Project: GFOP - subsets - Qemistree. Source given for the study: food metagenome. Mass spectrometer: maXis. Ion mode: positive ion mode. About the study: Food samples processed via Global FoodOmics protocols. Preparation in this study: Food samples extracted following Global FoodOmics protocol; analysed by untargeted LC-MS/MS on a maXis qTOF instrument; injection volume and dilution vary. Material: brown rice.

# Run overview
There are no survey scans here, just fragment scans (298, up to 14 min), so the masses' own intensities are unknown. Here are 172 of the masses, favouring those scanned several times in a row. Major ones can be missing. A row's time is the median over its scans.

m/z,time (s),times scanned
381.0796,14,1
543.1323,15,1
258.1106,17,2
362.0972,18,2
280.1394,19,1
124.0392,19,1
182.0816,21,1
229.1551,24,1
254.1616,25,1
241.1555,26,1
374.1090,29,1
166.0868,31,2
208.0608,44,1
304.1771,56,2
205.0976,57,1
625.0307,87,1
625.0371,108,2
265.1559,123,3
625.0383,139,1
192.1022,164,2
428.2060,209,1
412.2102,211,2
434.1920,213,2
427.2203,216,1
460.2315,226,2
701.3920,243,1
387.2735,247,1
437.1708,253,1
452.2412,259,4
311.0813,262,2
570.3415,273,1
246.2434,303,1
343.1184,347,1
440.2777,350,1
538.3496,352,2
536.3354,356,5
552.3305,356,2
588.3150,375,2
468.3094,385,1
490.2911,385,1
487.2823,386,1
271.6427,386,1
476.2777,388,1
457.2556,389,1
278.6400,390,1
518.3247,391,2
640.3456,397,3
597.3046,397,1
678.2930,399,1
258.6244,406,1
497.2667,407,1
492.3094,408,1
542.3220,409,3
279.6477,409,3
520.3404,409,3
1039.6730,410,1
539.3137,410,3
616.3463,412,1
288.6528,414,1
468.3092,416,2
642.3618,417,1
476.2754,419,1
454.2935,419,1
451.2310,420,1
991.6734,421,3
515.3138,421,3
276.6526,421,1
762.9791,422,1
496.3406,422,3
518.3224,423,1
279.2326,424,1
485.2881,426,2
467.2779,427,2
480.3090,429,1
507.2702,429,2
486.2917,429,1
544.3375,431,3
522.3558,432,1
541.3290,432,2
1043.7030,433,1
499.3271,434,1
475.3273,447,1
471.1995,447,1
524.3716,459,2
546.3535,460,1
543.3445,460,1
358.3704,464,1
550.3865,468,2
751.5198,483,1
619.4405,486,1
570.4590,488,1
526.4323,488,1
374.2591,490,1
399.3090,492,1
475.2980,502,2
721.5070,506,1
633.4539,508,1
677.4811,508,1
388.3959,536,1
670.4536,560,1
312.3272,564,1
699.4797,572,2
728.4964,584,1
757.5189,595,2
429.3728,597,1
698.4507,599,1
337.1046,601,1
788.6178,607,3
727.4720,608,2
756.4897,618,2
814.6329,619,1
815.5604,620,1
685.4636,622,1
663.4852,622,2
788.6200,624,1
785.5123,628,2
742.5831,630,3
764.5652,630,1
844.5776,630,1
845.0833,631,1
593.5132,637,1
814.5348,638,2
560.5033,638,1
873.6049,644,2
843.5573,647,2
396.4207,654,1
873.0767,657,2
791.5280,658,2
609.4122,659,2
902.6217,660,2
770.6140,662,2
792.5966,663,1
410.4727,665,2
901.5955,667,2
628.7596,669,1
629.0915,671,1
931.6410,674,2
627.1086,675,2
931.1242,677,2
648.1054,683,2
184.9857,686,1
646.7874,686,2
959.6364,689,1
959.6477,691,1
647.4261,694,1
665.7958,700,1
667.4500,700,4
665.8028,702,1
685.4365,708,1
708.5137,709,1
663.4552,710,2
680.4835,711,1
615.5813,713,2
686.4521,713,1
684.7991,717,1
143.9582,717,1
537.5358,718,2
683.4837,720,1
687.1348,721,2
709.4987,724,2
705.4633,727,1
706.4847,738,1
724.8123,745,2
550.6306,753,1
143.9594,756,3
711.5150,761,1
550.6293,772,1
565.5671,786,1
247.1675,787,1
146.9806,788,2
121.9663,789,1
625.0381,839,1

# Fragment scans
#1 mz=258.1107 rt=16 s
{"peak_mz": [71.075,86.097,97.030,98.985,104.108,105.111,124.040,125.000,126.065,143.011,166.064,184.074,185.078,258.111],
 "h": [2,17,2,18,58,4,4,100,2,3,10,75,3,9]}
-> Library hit: Glycero-3-phosphocholine; C8H20NO6P; [M+H]+; C[N+](C)(C)CCOP(=O)([O-])OCC(O)CO. Belongs to Lipids and lipid-like molecules > Glycerophospholipids.
Fragment ions:
  86.097 C5H12N+
  98.985 H4O4P+
  104.108 C5H14NO+ choline
  125.000 C2H6O4P+
  166.064 C5H13NO3P+ (*P(=O)([O-])OCC[N+](C)(C)C)
  184.074 C5H15NO4P+ phosphocholine head group
  258.111 C8H21NO6P+ (precursor)

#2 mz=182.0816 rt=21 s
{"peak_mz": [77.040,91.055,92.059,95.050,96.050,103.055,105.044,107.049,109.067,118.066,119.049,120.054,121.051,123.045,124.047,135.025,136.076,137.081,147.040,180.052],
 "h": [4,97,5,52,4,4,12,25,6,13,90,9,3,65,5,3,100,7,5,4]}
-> C9H11NO3, seen as [M+H]+. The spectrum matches Tyrosine, C(N)(Cc1ccc(O)cc1)C(=O)O (MSI level 2). Belongs to Organic acids and derivatives > Carboxylic acids and derivatives.
Fragment ions:
  91.055 C7H7+ benzyl/tropylium
  95.050 C6H7O+ (*c1ccc(O)cc1)
  103.055 C8H7+ (loss of CH5NO3)
  107.049 C7H7O+ hydroxybenzyl
  118.066 C8H8N+ (loss of CH2O2 + H2O)
  119.049 C8H7O+ (loss of CH5NO2)
  123.045 C7H7O2+ (loss of C2H5NO)
  136.076 C8H10NO+ tyrosine immonium

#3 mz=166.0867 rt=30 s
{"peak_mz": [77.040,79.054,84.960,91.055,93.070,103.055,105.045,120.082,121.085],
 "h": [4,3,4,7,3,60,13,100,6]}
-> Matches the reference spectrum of Phenylalanine. Formula C9H11NO2, ion [M+H]+, structure NC(Cc1ccccc1)C(=O)O. Belongs to Organic acids and derivatives / Carboxylic acids and derivatives.
Fragment ions:
  79.054 C6H7+ (*c1ccccc1)
  91.055 C7H7+ benzyl/tropylium
  93.070 C7H9+ (*Cc1ccccc1)
  103.055 C8H7+ (loss of CH5NO2)
  120.082 C8H10N+ phenylalanine immonium

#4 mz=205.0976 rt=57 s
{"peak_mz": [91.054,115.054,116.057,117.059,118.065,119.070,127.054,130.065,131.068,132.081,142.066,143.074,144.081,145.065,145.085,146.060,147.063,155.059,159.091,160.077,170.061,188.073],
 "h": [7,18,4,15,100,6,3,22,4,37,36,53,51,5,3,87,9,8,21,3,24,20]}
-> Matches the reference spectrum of Tryptophan. Formula C11H12N2O2, ion [M+H]+, structure NC(Cc1c[nH]c2ccccc12)C(=O)O. Compound class: Indoles and derivatives.
Fragment ions:
  91.054 C7H7+
  115.054 C9H7+ (loss of C2H6N2O2)
  118.065 C8H8N+ (*c1c[nH]c2ccccc12)
  127.054 C10H7+ (loss of CH6N2O2)
  130.065 C9H8N+ indolylmethyl (quinolinium)
  132.081 C9H10N+ (*Cc1c[nH]c2ccccc12)
  142.066 C10H8N+ (loss of CH5NO2)
  143.074 C10H9N+•
  144.081 C10H10N+ (loss of CH3NO2)
  146.060 C9H8NO+ (loss of C2H5NO)
  159.091 C10H11N2+ tryptophan immonium
  170.061 C11H8NO+ (loss of H2O + NH3)

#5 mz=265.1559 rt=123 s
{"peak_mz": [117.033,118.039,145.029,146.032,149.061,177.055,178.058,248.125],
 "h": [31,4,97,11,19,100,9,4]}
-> C14H20N2O3, seen as [M+H]+. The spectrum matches Feruloylputrescine, c1cc(C=CC(=O)NCCCCN)cc(OC)c1O (MSI level 2). Compound class: Phenylpropanoids and polyketides > Cinnamic acids and derivatives.
Fragment ions:
  145.029 C9H5O2+
  149.061 C9H9O2+ (*C=Cc1ccc(O)c(OC)c1)
  177.055 C10H9O3+ feruloyl acylium

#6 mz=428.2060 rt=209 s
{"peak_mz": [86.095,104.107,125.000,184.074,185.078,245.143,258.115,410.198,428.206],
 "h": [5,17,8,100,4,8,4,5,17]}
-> Likely the lipid LPC 9:1;O2 (C17H34NO9P, [M+H]+). (p = 0.78).
Fragment ions:
  104.107 C5H14NO+
  125.000 C2H6O4P+
  184.074 C5H15NO4P+
  428.206 C17H35NO9P+ (precursor)

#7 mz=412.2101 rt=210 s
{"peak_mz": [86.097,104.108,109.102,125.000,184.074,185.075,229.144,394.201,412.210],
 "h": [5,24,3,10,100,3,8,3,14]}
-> Tentatively the lipid LPC 9:1;O (C17H34NO8P, [M+H]+). (p = 0.74).
Fragment ions:
  86.097 C5H12N+
  104.108 C5H14NO+
  125.000 C2H6O4P+
  184.074 C5H15NO4P+
  229.144 C12H21O4+
  412.210 C17H35NO8P+ (precursor)

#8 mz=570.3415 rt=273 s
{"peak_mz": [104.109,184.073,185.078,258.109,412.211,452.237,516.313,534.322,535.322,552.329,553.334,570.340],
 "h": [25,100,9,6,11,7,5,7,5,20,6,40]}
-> Tentatively the lipid LPC 18:1;O3 (C26H52NO10P, [M+H]+). (p = 0.91).
Fragment ions:
  412.211 C17H35NO8P+
  516.313 C26H47NO7P+ (loss of 3 H2O)
  534.322 C26H49NO8P+ (loss of 2 H2O)
  570.340 C26H53NO10P+ (precursor)

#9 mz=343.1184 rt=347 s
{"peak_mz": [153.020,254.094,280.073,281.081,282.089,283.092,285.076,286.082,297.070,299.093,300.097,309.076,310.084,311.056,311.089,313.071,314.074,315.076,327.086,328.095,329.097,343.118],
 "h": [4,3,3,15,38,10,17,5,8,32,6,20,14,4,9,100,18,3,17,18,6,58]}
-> Neutral formula C19H18O6 ([M+H]+); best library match Scutellarein tetramethyl ether, SMILES COc1ccc(-c2cc(=O)c3c(OC)c(OC)c(OC)cc3o2)cc1. Belongs to Flavonoids.
Fragment ions:
  281.081 C17H13O4+ (loss of C2H6O2)
  282.089 C17H14O4+•
  285.076 C16H13O5+ (loss of C3H6O)
  299.093 C17H15O5+ (loss of C2H4O)
  309.076 C18H13O5+
  310.084 C18H14O5+•
  313.071 C17H13O6+ (loss of C2H6)
  328.095 C18H16O6+•
  343.118 C19H19O6+ (precursor)

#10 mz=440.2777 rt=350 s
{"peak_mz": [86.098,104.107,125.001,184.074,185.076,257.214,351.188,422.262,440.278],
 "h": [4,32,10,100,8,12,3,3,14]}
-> Fragments are those of a lysophosphatidylcholine. Mass fits LPC 12:0, C20H42NO7P, as [M+H]+.
Fragment ions:
  104.107 C5H14NO+
  184.074 C5H15NO4P+
  257.214 C18H27N+•
  440.278 C20H43NO7P+ (precursor)

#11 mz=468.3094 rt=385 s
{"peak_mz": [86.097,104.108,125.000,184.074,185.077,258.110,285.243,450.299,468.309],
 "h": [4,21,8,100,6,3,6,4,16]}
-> lysophosphatidylcholine; LPC 14:0; C22H46NO7P; [M+H]+.
Fragment ions:
  86.097 C5H12N+
  104.108 C5H14NO+
  125.000 C2H6O4P+
  184.074 C5H15NO4P+
  285.243 C17H33O3+
  450.299 C22H45NO6P+ (loss of H2O)
  468.309 C22H47NO7P+ (precursor)

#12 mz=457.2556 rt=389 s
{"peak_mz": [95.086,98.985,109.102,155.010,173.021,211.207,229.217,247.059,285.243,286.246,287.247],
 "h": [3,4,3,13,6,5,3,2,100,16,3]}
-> Tentatively the lipid LPG 14:0 (C20H41O9P, [M+H]+). (p = 0.68).
Fragment ions:
  98.985 H4O4P+
  155.010 C3H8O5P+
  173.021 C3H10O6P+
  211.207 C14H27O+
  285.243 C17H33O3+

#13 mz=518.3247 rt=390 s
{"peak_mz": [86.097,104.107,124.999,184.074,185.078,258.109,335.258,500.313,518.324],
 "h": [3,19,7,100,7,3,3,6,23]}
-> Level 3: LPC 18:3 | C26H48NO7P | [M+H]+. The chain is known only by its carbons and double bonds.
Fragment ions:
  104.107 C5H14NO+
  124.999 C2H6O4P+
  184.074 C5H15NO4P+
  518.324 C26H49NO7P+ (precursor)

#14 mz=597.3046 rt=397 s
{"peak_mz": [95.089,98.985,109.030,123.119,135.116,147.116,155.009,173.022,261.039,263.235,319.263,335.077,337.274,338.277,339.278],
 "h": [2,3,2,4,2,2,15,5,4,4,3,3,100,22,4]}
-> Tentatively the lipid LPI 18:2 (C27H49O12P, [M+H]+). Another ion of the same compound would help confirm this. (p = 0.52).
Fragment ions:
  173.022 C3H10O6P+
  261.039 C6H14O9P+
  337.274 C21H37O3+

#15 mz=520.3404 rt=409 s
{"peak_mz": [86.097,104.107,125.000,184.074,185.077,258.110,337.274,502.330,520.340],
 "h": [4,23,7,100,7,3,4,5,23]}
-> lysophosphatidylcholine; LPC 18:2; C26H50NO7P; [M+H]+.
Fragment ions:
  86.097 C5H12N+
  104.107 C5H14NO+
  125.000 C2H6O4P+
  184.074 C5H15NO4P+
  337.274 C21H37O3+
  502.330 C26H49NO6P+ (loss of H2O)
  520.340 C26H51NO7P+ (precursor)

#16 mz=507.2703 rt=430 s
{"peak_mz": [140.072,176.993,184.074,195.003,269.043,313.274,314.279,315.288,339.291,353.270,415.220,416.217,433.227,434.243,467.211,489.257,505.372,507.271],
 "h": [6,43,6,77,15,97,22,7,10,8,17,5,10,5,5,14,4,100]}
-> Likely the lipid LPG 16:0 (C22H45O9P, [M+Na]+). (p = 0.90).
Fragment ions:
  176.993 C3H7NaO5P+
  195.003 C3H9NaO6P+
  313.274 C19H37O3+
  339.291 C21H39O3+
  353.270 C21H37O4+
  507.271 C22H45NaO9P+ (precursor)

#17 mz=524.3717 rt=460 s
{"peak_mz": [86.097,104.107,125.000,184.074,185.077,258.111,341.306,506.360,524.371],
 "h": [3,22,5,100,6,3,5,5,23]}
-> LPC 18:0, C26H54NO7P, [M+H]+; lysophosphatidylcholine by its class-specific fragments.
Fragment ions:
  104.107 C5H14NO+
  125.000 C2H6O4P+
  184.074 C5H15NO4P+
  341.306 C21H41O3+
  506.360 C26H53NO6P+ (loss of H2O)
  524.371 C26H55NO7P+ (precursor)

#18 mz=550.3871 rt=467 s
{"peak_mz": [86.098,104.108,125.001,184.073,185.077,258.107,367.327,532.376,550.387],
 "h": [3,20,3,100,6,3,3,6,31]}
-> Level 3: LPC 20:1 | C28H56NO7P | [M+H]+.
Fragment ions:
  104.108 C5H14NO+
  184.073 C5H15NO4P+
  532.376 C28H55NO6P+ (loss of H2O)
  550.387 C28H57NO7P+ (precursor)

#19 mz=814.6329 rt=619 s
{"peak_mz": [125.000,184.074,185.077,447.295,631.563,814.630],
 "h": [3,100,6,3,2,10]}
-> PC 38:2, C46H88NO8P, [M+H]+; phosphatidylcholine by its class-specific fragments.
Fragment ions:
  184.074 C5H15NO4P+
  814.630 C46H89NO8P+ (precursor)

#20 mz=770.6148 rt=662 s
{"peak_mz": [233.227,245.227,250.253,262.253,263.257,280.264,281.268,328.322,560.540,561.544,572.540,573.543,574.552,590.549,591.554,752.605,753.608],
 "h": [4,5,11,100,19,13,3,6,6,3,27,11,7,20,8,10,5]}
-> [M+H]+ of HexCer 38:2;O3, C44H83NO9. (p = 0.99).
Fragment ions:
  245.227 C18H29+
  250.253 C17H32N+
  262.253 C18H32N+
  280.264 C18H34NO+
  328.322 C20H42NO2+
  560.540 C37H70NO2+
  752.605 C44H82NO8+ (loss of H2O)

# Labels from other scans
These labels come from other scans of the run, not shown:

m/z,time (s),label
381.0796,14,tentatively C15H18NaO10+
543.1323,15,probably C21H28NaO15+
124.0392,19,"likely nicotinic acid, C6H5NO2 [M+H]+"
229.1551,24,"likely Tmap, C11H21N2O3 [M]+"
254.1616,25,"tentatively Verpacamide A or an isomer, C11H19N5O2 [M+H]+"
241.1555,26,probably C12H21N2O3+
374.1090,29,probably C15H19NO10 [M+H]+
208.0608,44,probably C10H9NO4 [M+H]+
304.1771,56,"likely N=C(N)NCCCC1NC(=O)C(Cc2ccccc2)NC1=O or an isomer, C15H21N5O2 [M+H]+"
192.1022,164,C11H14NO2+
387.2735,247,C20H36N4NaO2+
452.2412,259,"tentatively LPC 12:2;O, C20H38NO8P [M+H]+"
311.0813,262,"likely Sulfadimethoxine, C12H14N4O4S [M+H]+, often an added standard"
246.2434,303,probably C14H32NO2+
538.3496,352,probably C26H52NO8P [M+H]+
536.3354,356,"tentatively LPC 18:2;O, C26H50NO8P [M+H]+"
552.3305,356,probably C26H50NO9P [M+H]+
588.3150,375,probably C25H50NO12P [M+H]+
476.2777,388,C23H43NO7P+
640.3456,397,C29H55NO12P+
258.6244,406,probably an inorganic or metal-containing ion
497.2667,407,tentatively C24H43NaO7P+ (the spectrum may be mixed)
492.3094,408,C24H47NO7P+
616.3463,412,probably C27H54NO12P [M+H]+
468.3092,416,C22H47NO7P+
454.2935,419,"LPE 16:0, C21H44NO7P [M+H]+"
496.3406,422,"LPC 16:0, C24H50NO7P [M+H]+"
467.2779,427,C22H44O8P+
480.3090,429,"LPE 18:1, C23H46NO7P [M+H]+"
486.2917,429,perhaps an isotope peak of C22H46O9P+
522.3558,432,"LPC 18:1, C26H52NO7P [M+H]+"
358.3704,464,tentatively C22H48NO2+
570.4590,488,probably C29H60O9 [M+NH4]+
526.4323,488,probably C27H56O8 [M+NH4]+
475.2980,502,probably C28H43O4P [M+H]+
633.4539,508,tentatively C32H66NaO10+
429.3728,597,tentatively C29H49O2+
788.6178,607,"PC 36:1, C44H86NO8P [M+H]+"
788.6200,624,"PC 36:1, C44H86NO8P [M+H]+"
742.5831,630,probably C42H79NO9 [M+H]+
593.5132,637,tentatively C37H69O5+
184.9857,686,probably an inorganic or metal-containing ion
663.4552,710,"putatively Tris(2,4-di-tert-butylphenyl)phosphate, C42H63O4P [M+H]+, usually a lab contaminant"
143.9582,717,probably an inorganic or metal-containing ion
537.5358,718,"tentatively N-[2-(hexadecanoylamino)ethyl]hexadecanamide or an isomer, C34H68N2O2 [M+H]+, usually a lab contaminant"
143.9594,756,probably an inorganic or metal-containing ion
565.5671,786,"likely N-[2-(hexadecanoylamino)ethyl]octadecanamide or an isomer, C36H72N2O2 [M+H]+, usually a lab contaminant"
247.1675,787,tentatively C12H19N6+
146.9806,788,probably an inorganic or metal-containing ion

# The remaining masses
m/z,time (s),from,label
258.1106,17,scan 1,"putatively Glycero-3-phosphocholine, C8H20NO6P [M+H]+"
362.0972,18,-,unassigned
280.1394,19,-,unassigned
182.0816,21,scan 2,"putatively Tyrosine, C9H11NO3 [M+H]+"
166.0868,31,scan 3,"putatively Phenylalanine, C9H11NO2 [M+H]+"
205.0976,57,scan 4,"putatively Tryptophan, C11H12N2O2 [M+H]+"
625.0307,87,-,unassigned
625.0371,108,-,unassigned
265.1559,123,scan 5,"putatively Feruloylputrescine, C14H20N2O3 [M+H]+"
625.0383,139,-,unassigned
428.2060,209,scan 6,"likely LPC 9:1;O2, C17H34NO9P [M+H]+"
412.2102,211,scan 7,"tentatively LPC 9:1;O, C17H34NO8P [M+H]+"
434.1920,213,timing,probably [M+Na]+ of the molecule that gives 412.2102 (tentatively LPC 9:1;O)
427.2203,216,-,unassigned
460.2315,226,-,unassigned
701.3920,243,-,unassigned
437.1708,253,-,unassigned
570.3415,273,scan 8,"tentatively LPC 18:1;O3, C26H52NO10P [M+H]+"
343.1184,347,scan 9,"putatively Scutellarein tetramethyl ether, C19H18O6 [M+H]+"
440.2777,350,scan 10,"LPC 12:0, C20H42NO7P [M+H]+"
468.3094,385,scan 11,"LPC 14:0, C22H46NO7P [M+H]+"
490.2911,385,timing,probably [M+Na]+ of the molecule that gives 468.3094 (LPC 14:0)
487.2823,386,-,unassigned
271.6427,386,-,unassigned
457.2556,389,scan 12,"tentatively LPG 14:0, C20H41O9P [M+H]+"
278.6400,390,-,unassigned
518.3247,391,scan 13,"LPC 18:3, C26H48NO7P [M+H]+"
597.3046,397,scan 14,"tentatively LPI 18:2, C27H49O12P [M+H]+"
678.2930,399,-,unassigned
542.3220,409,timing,probably [M+Na]+ of the molecule that gives 520.3404 (LPC 18:2)
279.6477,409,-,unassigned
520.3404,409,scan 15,"LPC 18:2, C26H50NO7P [M+H]+"
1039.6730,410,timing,probably [2M+H]+ of the molecule that gives 520.3404 (LPC 18:2)
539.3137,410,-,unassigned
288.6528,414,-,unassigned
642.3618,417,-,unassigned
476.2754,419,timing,probably [M+Na]+ of the molecule that gives 454.2935 (LPE 16:0)
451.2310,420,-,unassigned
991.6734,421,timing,probably [2M+H]+ of the molecule that gives 496.3406 (LPC 16:0)
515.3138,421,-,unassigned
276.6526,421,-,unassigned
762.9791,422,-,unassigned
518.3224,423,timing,probably [M+Na]+ of the molecule that gives 496.3406 (LPC 16:0)
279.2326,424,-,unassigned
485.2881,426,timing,probably [M+H]+ of the molecule that gives 507.2702 (likely LPG 16:0)
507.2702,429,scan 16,"likely LPG 16:0, C22H45O9P [M+Na]+"
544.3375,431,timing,probably [M+Na]+ of the molecule that gives 522.3558 (LPC 18:1)
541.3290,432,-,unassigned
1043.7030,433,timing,probably [2M+H]+ of the molecule that gives 522.3558 (LPC 18:1)
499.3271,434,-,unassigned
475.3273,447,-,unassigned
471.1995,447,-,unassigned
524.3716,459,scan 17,"LPC 18:0, C26H54NO7P [M+H]+"
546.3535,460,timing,probably [M+Na]+ of the molecule that gives 524.3716 (LPC 18:0)
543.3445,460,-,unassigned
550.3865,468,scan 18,"LPC 20:1, C28H56NO7P [M+H]+"
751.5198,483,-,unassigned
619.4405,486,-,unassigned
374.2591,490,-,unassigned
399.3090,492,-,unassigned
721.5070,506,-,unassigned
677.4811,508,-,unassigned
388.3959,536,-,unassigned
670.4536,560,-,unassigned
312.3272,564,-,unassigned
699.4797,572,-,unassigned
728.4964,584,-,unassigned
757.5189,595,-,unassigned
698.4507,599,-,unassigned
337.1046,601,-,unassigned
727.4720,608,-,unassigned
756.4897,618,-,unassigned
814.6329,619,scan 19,"PC 38:2, C46H88NO8P [M+H]+"
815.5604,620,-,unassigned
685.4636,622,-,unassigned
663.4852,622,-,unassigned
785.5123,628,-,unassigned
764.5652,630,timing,probably [M+Na]+ of the molecule that gives 742.5831 (C42H79NO9)
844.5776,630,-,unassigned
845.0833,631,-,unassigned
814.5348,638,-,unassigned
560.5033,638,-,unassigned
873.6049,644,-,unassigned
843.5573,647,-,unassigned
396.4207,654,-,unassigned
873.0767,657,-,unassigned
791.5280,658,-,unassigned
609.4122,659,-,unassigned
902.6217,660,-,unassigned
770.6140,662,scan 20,"HexCer 38:2;O3, C44H83NO9 [M+H]+"
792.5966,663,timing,probably [M+Na]+ of the molecule that gives 770.6140 (HexCer 38:2;O3)
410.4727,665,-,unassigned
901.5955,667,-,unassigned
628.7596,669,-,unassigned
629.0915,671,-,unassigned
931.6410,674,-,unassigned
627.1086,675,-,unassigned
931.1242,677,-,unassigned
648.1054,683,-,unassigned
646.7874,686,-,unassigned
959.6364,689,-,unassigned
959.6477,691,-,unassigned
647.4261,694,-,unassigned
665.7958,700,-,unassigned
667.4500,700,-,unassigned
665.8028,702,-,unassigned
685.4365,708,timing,"probably [M+Na]+ of the molecule that gives 663.4552 (putatively Tris(2,4-di-tert-butylphenyl)phosphate), usually a lab contaminant"
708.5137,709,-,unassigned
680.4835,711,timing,"probably [M+NH4]+ of the molecule that gives 663.4552 (putatively Tris(2,4-di-tert-butylphenyl)phosphate), usually a lab contaminant"
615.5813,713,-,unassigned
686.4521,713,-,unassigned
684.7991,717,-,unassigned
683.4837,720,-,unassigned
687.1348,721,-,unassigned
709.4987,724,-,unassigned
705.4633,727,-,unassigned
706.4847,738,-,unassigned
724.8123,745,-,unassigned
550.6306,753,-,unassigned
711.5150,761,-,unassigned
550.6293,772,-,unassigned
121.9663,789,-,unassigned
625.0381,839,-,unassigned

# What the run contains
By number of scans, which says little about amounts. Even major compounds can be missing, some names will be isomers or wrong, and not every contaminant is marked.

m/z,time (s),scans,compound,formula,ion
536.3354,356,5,tentatively LPC 18:2;O,C26H50NO8P,[M+H]+
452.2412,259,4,tentatively LPC 12:2;O,C20H38NO8P,[M+H]+
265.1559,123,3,putatively Feruloylputrescine,C14H20N2O3,[M+H]+
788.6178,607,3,PC 36:1,C44H86NO8P,[M+H]+
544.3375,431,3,LPC 18:1,C26H52NO7P,probably [M+Na]+
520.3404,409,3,LPC 18:2,C26H50NO7P,[M+H]+
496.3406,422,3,LPC 16:0,C24H50NO7P,[M+H]+
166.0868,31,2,putatively Phenylalanine,C9H11NO2,[M+H]+
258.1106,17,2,putatively Glycero-3-phosphocholine,C8H20NO6P,[M+H]+
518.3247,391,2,LPC 18:3,C26H48NO7P,[M+H]+
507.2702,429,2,likely LPG 16:0,C22H45O9P,[M+Na]+
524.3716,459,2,LPC 18:0,C26H54NO7P,[M+H]+
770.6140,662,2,HexCer 38:2;O3,C44H83NO9,[M+H]+
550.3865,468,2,LPC 20:1,C28H56NO7P,[M+H]+
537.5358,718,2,"tentatively N-[2-(hexadecanoylamino)ethyl]hexadecanamide or an isomer, usually a lab contaminant",C34H68N2O2,[M+H]+
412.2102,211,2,tentatively LPC 9:1;O,C17H34NO8P,[M+H]+
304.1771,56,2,likely N=C(N)NCCCC1NC(=O)C(Cc2ccccc2)NC1=O or an isomer,C15H21N5O2,[M+H]+
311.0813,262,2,"likely Sulfadimethoxine, often an added standard",C12H14N4O4S,[M+H]+
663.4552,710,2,"putatively Tris(2,4-di-tert-butylphenyl)phosphate, usually a lab contaminant",C42H63O4P,[M+H]+
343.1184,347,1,putatively Scutellarein tetramethyl ether,C19H18O6,[M+H]+
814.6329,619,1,PC 38:2,C46H88NO8P,[M+H]+
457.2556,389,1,tentatively LPG 14:0,C20H41O9P,[M+H]+
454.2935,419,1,LPE 16:0,C21H44NO7P,[M+H]+
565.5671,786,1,"likely N-[2-(hexadecanoylamino)ethyl]octadecanamide or an isomer, usually a lab contaminant",C36H72N2O2,[M+H]+
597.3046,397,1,tentatively LPI 18:2,C27H49O12P,[M+H]+
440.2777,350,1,LPC 12:0,C20H42NO7P,[M+H]+
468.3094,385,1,LPC 14:0,C22H46NO7P,[M+H]+
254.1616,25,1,tentatively Verpacamide A or an isomer,C11H19N5O2,[M+H]+
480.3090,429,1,LPE 18:1,C23H46NO7P,[M+H]+
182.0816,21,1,putatively Tyrosine,C9H11NO3,[M+H]+
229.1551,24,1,likely Tmap,C11H21N2O3,[M]+
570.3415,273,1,tentatively LPC 18:1;O3,C26H52NO10P,[M+H]+
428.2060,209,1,likely LPC 9:1;O2,C17H34NO9P,[M+H]+
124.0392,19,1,likely nicotinic acid,C6H5NO2,[M+H]+
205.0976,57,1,putatively Tryptophan,C11H12N2O2,[M+H]+